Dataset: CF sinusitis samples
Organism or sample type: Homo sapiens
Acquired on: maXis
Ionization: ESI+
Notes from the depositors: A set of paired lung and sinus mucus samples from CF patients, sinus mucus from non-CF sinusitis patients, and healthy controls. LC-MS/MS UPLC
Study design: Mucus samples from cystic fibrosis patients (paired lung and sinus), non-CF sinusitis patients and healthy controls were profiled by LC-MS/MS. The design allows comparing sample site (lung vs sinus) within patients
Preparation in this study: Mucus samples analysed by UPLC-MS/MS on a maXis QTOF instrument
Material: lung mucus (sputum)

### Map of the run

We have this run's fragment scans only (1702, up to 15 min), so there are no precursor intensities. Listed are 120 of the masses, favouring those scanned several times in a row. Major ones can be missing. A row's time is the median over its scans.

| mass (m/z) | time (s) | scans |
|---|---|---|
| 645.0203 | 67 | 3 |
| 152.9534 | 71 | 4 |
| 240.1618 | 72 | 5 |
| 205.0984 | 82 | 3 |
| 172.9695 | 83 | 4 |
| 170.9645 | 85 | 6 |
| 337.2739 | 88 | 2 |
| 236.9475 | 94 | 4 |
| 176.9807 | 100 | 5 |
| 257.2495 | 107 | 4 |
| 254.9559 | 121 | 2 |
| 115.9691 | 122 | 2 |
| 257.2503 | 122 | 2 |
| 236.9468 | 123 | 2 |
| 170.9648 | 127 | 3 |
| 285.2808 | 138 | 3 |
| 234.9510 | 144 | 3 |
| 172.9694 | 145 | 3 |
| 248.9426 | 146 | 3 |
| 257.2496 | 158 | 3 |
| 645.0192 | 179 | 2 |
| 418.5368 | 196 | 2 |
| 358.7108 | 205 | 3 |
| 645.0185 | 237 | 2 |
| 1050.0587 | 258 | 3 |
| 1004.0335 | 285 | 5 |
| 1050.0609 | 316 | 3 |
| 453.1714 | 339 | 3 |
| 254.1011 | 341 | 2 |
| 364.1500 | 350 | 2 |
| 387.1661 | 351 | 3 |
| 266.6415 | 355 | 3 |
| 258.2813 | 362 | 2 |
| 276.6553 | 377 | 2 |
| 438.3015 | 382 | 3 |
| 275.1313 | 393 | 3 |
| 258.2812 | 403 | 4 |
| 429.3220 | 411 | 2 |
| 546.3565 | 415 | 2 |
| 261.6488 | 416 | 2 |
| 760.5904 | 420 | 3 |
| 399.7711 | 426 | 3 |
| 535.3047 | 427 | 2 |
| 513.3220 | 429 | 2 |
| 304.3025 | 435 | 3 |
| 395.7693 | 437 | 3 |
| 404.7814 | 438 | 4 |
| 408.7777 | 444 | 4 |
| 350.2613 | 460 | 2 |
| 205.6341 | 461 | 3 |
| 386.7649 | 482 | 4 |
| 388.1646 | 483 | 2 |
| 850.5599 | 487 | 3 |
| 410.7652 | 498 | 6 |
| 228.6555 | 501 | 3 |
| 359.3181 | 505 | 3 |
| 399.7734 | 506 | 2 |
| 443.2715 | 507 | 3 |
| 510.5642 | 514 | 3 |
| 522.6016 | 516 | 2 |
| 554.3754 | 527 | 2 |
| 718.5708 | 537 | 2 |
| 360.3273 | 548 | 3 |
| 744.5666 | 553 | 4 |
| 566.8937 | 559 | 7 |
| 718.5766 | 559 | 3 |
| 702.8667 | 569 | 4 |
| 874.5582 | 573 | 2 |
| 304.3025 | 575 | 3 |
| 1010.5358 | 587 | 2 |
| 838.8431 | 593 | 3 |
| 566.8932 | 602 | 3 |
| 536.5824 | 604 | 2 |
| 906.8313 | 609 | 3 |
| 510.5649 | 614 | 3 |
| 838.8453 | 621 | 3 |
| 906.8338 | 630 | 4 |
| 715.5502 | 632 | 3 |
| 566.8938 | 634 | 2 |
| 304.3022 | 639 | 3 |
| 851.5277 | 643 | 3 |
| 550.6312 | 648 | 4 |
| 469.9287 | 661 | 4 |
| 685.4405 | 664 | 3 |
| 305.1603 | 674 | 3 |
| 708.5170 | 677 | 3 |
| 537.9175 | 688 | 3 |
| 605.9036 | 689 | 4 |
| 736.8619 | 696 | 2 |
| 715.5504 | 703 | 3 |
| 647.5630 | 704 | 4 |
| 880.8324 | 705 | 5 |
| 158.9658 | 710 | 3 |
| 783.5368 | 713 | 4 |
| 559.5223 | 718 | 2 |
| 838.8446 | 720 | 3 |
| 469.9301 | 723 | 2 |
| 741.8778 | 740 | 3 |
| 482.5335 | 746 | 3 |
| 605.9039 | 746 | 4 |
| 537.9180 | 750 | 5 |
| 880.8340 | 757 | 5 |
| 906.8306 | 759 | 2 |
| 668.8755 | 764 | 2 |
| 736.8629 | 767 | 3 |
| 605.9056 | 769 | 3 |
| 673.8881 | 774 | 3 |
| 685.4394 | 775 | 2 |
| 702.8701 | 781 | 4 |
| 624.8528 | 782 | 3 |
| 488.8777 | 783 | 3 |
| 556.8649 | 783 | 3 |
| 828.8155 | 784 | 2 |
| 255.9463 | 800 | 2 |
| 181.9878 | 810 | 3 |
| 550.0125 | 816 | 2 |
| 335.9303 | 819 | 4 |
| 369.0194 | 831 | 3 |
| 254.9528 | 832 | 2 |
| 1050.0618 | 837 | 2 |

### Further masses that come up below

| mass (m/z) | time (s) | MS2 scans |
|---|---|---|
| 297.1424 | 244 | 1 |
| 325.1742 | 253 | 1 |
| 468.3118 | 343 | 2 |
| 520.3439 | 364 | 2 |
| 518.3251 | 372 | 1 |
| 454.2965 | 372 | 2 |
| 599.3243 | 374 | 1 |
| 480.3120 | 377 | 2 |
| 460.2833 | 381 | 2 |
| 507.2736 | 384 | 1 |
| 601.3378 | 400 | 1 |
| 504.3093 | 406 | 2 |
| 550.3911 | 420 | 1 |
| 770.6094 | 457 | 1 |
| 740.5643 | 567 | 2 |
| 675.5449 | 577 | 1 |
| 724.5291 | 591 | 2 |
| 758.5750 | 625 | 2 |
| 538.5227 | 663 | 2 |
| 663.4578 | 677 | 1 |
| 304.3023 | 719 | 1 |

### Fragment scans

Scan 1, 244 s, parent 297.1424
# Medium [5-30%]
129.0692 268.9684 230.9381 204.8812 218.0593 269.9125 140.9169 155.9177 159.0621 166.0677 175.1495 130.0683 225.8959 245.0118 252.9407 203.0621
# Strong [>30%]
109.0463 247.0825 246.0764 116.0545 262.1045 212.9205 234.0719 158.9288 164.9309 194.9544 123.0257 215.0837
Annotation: Tentatively Didesmethyl-citalopram, N#Cc1ccc2c(c1)COC2(CCCN)c1ccc(F)cc1 (C18H17FN2O, [M+H]+). Much of the strong signal is not assigned to this ion.

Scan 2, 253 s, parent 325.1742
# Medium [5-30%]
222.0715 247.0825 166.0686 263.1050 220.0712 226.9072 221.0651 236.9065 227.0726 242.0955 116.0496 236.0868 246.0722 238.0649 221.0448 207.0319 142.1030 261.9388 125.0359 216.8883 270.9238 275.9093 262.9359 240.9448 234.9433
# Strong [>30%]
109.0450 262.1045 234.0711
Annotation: Tentatively Citalopram, CN(C)CCCC1(c2ccc(F)cc2)OCc2cc(C#N)ccc21 (C20H21FN2O, [M+H]+).

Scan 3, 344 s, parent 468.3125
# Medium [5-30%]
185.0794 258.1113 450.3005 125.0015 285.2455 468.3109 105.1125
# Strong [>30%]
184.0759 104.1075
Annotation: Tentative: LPC 14:0 (C22H46NO7P, [M+H]+). Compound class: lysophosphatidylcholine.
Peaks:
- 104.1075 C5H14NO+
- 184.0759 C12H10NO+
- 258.1113 C8H21NO6P+
- 450.3005 C22H45NO6P+ (loss of H2O)
- 468.3109 precursor

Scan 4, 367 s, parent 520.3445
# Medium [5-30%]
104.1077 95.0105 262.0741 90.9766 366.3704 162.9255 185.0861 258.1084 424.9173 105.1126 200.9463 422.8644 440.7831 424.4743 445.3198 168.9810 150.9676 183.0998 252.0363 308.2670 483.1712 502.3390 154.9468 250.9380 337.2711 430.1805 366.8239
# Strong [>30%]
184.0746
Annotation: LPC 18:2, C26H50NO7P, [M+H]+; lysophosphatidylcholine by its class-specific fragments.
Peaks:
- 104.1077 C5H14NO+
- 184.0746 C5H15NO4P+

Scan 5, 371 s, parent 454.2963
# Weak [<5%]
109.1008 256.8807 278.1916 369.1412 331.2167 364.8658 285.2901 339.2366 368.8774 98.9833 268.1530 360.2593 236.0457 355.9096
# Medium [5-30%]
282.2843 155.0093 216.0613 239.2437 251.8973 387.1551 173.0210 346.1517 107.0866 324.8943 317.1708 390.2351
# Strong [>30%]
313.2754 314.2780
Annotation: Fragments are those of a lysophosphatidylethanolamine. Mass fits LPE 16:0, C21H44NO7P, as [M+H]+.
Peaks:
- 107.0866 C8H11+
- 109.1008 C8H13+
- 173.0210 C3H10O6P+
- 313.2754 C19H37O3+

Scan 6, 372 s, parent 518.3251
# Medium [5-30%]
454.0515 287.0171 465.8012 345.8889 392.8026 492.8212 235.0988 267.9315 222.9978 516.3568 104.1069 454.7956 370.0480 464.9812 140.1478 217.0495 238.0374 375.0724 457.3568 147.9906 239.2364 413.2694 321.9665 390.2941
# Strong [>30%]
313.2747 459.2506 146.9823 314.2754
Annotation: Probably LPC 16:0, C24H50NO7P, as [M+Na]+.

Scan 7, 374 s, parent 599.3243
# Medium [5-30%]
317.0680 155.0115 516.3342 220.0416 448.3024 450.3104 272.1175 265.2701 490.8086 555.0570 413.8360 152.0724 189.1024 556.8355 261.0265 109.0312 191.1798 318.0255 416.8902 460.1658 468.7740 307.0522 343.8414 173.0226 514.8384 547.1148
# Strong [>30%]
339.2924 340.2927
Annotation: Tentatively the lipid LPI 18:1 (C27H51O12P, [M+H]+).

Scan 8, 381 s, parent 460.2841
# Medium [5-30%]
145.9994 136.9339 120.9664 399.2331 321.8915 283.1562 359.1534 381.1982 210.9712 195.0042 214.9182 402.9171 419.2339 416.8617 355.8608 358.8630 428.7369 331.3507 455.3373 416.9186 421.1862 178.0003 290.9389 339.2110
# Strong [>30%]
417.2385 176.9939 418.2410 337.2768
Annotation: Probably LPE O-16:1, C21H44NO6P, as [M+Na]+. A better scan would help confirm this.
Peaks:
- 145.9994 C2H6NNaO3P+
- 176.9939 C3H7NaO5P+
- 195.0042 C3H9NaO6P+
- 339.2110 C19H32O3P+
- 417.2385 C19H39NaO6P+ (loss of C2H5N)

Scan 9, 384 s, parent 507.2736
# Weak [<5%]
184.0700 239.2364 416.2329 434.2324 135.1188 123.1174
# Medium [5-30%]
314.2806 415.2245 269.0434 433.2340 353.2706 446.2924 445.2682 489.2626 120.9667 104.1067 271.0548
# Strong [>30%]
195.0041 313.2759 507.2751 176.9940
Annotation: Probably LPG 16:0, C22H45O9P, as [M+Na]+.
Peaks:
- 123.1174 C9H15+
- 176.9940 C3H7NaO5P+
- 195.0041 C3H9NaO6P+
- 313.2759 C19H37O3+
- 353.2706 C21H37O4+
- 433.2340 C19H39NaO7P+ (loss of C3H6O2)
- 489.2626 C22H43NaO8P+ (loss of H2O)
- 507.2751 precursor

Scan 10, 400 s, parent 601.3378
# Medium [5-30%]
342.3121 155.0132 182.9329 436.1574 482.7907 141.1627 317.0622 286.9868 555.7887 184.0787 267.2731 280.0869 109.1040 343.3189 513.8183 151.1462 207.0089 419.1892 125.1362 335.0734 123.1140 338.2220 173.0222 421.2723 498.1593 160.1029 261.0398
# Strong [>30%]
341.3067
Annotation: Probably LPI 18:0, C27H53O12P, as [M+H]+.
Peaks:
- 173.0222 C3H10O6P+
- 182.9329 C2O8P+
- 261.0398 C13H9O6+
- 341.3067 C21H41O3+
- 421.2723 C21H42O6P+

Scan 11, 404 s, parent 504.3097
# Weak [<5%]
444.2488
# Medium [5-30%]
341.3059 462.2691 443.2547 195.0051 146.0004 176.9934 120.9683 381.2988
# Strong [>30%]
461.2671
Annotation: Level 3: C23H48NO7P | [M+Na]+ | LPE 18:0 or isomer. Compound class: lysophosphatidylethanolamine.
Peaks:
- 120.9683 C2H2O4P+
- 146.0004 C4H5NO3P+
- 176.9934 C3H7NaO5P+
- 341.3059 C21H41O3+
- 381.2988 C21H42NaO4+
- 443.2547 C21H41NaO6P+ (loss of C2H7NO)
- 461.2671 C21H43NaO7P+ (loss of C2H5N)

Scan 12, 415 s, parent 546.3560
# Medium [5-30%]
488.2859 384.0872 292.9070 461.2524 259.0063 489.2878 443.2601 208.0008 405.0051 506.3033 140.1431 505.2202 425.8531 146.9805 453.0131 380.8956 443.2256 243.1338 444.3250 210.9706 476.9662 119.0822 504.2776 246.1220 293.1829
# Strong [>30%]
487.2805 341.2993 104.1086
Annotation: Probably LPC 18:0, C26H54NO7P, as [M+Na]+.

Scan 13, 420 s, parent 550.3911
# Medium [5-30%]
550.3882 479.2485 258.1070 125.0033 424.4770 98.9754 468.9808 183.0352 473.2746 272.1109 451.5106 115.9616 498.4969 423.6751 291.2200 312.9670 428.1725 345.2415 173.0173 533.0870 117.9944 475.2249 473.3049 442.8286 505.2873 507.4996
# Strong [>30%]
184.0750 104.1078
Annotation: lysophosphatidylcholine; LPC 20:1; C28H56NO7P; [M+H]+.
Peaks:
- 104.1078 C5H14NO+
- 184.0750 C5H15NO4P+
- 291.2200 C18H29NO2+•
- 473.3049 C25H46O6P+
- 550.3882 precursor

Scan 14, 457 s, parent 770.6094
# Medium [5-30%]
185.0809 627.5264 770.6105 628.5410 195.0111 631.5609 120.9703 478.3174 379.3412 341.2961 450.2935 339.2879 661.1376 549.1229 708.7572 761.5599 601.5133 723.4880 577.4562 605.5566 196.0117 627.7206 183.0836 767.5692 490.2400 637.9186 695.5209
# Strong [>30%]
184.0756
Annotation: ether phosphatidylcholine; PC O-36:3; C44H84NO7P; [M+H]+. Only the total of carbons and double bonds is known.
Peaks:
- 184.0756 C12H10NO+
- 770.6105 precursor

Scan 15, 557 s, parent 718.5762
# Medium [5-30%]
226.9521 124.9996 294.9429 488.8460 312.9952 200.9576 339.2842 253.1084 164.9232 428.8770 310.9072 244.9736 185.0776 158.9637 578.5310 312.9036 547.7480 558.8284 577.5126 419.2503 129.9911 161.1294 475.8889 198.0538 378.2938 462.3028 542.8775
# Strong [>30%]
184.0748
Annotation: [M+H]+ of PC O-32:1, C40H80NO7P (rule-based lipid annotation). Only the total of carbons and double bonds is known.
Peaks:
- 124.9996 C2H6O4P+
- 184.0748 C5H15NO4P+
- 198.0538 C5H13NO5P+
- 462.3028 C23H45NO6P+
- 578.5310 C33H73NO4P+

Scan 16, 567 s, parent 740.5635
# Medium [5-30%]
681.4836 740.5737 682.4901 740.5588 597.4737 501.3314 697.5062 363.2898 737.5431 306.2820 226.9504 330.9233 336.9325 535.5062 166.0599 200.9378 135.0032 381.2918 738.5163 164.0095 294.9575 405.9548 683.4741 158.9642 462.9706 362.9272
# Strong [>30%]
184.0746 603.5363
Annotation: Probably PC O-34:4, C42H78NO7P, as [M+H]+.
Peaks:
- 184.0746 C5H15NO4P+
- 306.2820 C20H36NO+
- 363.2898 C23H39O3+
- 603.5363 C39H71O4+
- 697.5062 C39H72NO7P+•
- 740.5588 precursor

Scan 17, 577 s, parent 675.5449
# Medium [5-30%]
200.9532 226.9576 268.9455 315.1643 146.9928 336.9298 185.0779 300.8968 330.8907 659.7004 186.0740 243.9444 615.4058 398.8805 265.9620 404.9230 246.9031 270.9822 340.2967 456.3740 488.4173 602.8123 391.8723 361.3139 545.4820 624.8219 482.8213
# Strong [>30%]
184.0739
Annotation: Lipid: SM 32:1;O2 (C37H75N2O6P, [M+H]+).
Peaks:
- 184.0739 C5H15NO4P+
- 361.3139 C24H41O2+

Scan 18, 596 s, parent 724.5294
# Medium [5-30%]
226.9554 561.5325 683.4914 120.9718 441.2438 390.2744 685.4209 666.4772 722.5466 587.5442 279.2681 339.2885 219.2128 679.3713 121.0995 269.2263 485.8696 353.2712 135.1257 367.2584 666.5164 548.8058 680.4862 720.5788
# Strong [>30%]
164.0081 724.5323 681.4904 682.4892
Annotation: Tentatively the lipid PE O-34:2 (C39H76NO7P, [M+Na]+).

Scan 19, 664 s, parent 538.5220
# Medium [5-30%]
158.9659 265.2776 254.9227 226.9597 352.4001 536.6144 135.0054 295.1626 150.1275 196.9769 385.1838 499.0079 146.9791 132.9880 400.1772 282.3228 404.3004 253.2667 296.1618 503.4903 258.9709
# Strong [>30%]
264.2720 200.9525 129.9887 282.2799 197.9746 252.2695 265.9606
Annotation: The fragments point to ceramide: Cer 18:1;O2/16:0, C34H67NO3, [M+H]+. Double-bond positions are not determined.
Peaks:
- 150.1275 C10H16N+
- 252.2695 C17H34N+
- 282.2799 C18H36NO+

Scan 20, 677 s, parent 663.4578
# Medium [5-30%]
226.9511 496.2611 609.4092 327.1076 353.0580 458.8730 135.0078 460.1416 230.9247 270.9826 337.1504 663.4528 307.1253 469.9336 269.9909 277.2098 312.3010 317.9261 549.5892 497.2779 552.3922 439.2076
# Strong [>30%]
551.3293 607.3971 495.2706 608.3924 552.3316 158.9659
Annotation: [M+H]+ of C42H63O4P; a weak lead is Tris(2,4-di-tert-butylphenyl)phosphate, CC(C)(C)c1ccc(OP(=O)(Oc2ccc(C(C)(C)C)cc2C(C)(C)C)Oc2ccc(C(C)(C)C)cc2C(C)(C)C)c(C(C)(C)C)c1 or something close to it.

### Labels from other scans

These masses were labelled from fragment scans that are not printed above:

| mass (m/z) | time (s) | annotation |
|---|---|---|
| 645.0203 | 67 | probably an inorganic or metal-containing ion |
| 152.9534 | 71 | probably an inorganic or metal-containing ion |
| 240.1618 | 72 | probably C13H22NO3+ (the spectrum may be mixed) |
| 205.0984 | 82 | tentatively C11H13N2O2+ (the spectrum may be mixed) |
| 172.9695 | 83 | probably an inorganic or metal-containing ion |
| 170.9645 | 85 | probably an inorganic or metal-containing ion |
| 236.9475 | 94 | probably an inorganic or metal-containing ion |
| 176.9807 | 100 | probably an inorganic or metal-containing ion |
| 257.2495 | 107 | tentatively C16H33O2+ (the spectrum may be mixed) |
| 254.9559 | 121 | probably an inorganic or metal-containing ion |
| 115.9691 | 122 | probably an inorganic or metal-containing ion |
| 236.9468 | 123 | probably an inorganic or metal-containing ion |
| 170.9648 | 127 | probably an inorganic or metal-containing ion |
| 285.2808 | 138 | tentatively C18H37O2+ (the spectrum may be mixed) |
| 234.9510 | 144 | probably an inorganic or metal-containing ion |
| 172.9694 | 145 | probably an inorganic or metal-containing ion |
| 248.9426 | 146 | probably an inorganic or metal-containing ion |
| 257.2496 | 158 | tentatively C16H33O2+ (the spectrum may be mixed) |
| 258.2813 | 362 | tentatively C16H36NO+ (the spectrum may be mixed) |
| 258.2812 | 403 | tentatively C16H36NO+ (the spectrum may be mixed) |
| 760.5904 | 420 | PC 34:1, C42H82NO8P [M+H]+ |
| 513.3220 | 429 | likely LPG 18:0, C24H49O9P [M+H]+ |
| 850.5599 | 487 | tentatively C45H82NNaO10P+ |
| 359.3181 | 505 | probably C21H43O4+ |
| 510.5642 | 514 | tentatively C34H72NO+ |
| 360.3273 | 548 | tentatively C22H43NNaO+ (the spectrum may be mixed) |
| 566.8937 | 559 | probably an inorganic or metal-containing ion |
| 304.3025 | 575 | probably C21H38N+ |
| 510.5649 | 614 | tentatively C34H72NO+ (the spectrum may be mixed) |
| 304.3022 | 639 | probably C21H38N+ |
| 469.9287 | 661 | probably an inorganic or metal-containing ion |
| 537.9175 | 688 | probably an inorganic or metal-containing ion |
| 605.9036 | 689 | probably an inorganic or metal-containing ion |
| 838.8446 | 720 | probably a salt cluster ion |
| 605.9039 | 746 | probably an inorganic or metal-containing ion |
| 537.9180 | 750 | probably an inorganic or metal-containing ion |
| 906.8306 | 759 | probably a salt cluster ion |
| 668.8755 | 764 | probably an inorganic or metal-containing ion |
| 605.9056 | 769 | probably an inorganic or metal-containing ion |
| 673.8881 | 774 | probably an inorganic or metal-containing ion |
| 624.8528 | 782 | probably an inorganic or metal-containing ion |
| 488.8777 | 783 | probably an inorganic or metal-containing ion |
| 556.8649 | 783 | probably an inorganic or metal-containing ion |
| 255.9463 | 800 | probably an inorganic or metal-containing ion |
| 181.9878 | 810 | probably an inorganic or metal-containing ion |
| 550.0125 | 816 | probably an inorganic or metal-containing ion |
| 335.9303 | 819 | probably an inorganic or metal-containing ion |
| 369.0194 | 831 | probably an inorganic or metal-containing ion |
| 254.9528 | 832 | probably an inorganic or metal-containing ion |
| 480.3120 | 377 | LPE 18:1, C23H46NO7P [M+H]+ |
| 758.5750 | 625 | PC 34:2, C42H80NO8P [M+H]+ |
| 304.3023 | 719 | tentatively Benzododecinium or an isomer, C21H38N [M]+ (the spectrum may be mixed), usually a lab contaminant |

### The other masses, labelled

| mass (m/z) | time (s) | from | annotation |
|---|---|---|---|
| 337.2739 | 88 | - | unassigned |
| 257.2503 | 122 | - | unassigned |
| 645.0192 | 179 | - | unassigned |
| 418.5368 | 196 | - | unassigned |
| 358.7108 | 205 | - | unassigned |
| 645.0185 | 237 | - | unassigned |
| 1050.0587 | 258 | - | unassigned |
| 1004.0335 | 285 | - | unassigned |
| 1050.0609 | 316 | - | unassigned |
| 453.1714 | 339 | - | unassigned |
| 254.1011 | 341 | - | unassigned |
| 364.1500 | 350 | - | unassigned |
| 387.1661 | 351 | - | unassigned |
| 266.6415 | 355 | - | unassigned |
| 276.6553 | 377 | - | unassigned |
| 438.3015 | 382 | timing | probably [M+H]+ of the molecule that gives 460.2833 (likely LPE O-16:1) |
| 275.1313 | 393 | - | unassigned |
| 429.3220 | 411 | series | likely a PEG-type polymer or detergent, one of a series with steps of C2H4O |
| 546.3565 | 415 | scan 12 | likely LPC 18:0, C26H54NO7P [M+Na]+ |
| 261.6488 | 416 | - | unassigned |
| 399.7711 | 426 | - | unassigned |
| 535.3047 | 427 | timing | probably [M+Na]+ of the molecule that gives 513.3220 (likely LPG 18:0) |
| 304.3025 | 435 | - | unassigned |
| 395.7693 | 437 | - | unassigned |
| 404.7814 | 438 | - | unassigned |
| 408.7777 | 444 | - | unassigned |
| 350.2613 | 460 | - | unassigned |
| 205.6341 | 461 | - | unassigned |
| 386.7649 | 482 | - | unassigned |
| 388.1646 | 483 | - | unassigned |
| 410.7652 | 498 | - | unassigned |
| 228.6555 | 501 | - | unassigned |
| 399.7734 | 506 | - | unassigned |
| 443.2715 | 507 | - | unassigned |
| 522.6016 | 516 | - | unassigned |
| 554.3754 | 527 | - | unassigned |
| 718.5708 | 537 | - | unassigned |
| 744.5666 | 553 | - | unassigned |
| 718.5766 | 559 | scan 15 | PC O-32:1, C40H80NO7P [M+H]+ |
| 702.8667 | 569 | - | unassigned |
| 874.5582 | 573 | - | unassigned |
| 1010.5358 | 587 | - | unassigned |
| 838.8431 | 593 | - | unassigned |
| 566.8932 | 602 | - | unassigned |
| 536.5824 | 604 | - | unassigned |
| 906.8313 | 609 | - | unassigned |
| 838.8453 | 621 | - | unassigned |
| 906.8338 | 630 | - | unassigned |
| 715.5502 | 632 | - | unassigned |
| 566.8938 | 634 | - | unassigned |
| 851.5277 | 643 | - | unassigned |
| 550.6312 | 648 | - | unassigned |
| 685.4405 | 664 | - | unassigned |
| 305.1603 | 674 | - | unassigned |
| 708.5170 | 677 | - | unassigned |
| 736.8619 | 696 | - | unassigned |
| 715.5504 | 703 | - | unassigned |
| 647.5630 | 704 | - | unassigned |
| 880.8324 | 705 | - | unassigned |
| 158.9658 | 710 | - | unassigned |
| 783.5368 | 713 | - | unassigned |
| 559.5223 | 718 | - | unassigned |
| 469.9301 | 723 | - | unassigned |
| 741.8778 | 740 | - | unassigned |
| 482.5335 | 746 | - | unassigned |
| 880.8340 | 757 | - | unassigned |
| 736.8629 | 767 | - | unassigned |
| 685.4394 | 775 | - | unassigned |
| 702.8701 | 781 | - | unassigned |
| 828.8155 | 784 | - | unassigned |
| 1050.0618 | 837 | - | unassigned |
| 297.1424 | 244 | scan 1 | tentatively Didesmethyl-citalopram, C18H17FN2O [M+H]+ (the spectrum may be mixed) |
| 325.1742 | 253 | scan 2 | tentatively Citalopram, C20H21FN2O [M+H]+ |
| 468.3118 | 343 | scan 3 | tentatively LPC 14:0 or an isomer, C22H46NO7P [M+H]+ |
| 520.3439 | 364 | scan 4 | LPC 18:2, C26H50NO7P [M+H]+ |
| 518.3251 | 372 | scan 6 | likely LPC 16:0, C24H50NO7P [M+Na]+ |
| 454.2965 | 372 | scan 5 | LPE 16:0, C21H44NO7P [M+H]+ |
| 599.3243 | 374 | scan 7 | tentatively LPI 18:1, C27H51O12P [M+H]+ |
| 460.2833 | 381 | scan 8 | likely LPE O-16:1, C21H44NO6P [M+Na]+ |
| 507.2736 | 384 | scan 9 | likely LPG 16:0, C22H45O9P [M+Na]+ |
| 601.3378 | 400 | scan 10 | likely LPI 18:0, C27H53O12P [M+H]+ |
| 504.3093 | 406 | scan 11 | tentatively LPE 18:0 or an isomer, C23H48NO7P [M+Na]+ |
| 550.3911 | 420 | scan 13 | LPC 20:1, C28H56NO7P [M+H]+ |
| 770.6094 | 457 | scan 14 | PC O-36:3, C44H84NO7P [M+H]+ |
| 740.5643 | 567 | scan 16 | likely PC O-34:4, C42H78NO7P [M+H]+ |
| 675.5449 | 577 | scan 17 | SM 32:1;O2, C37H75N2O6P [M+H]+ |
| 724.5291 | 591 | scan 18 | tentatively PE O-34:2, C39H76NO7P [M+Na]+ |
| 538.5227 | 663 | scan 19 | Cer 18:1;O2/16:0, C34H67NO3 [M+H]+ |
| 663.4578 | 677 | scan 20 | tentatively Tris(2,4-di-tert-butylphenyl)phosphate or an isomer, C42H63O4P [M+H]+, usually a lab contaminant |

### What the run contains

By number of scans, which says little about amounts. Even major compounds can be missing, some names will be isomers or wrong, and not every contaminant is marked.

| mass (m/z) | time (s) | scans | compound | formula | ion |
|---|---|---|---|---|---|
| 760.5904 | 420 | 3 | PC 34:1 | C42H82NO8P | [M+H]+ |
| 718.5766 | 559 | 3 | PC O-32:1 | C40H80NO7P | [M+H]+ |
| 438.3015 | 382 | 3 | likely LPE O-16:1 | C21H44NO6P | probably [M+H]+ |
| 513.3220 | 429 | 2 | likely LPG 18:0 | C24H49O9P | [M+H]+ |
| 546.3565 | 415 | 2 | likely LPC 18:0 | C26H54NO7P | [M+Na]+ |
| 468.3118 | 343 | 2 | tentatively LPC 14:0 or an isomer | C22H46NO7P | [M+H]+ |
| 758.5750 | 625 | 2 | PC 34:2 | C42H80NO8P | [M+H]+ |
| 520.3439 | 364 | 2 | LPC 18:2 | C26H50NO7P | [M+H]+ |
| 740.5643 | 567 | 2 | likely PC O-34:4 | C42H78NO7P | [M+H]+ |
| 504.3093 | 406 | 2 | tentatively LPE 18:0 or an isomer | C23H48NO7P | [M+Na]+ |
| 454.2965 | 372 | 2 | LPE 16:0 | C21H44NO7P | [M+H]+ |
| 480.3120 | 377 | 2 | LPE 18:1 | C23H46NO7P | [M+H]+ |
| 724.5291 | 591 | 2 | tentatively PE O-34:2 | C39H76NO7P | [M+Na]+ |
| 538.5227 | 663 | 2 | Cer 18:1;O2/16:0 | C34H67NO3 | [M+H]+ |
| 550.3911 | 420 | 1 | LPC 20:1 | C28H56NO7P | [M+H]+ |
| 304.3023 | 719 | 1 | tentatively Benzododecinium or an isomer (the spectrum may be mixed), usually a lab contaminant | C21H38N | [M]+ |
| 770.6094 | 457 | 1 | PC O-36:3 | C44H84NO7P | [M+H]+ |
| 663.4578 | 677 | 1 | tentatively Tris(2,4-di-tert-butylphenyl)phosphate or an isomer, usually a lab contaminant | C42H63O4P | [M+H]+ |
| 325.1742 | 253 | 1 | tentatively Citalopram | C20H21FN2O | [M+H]+ |
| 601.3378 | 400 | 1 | likely LPI 18:0 | C27H53O12P | [M+H]+ |
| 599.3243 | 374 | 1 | tentatively LPI 18:1 | C27H51O12P | [M+H]+ |
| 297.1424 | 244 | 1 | tentatively Didesmethyl-citalopram (the spectrum may be mixed) | C18H17FN2O | [M+H]+ |
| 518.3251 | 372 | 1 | likely LPC 16:0 | C24H50NO7P | [M+Na]+ |
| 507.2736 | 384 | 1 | likely LPG 16:0 | C22H45O9P | [M+Na]+ |
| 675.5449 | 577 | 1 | SM 32:1;O2 | C37H75N2O6P | [M+H]+ |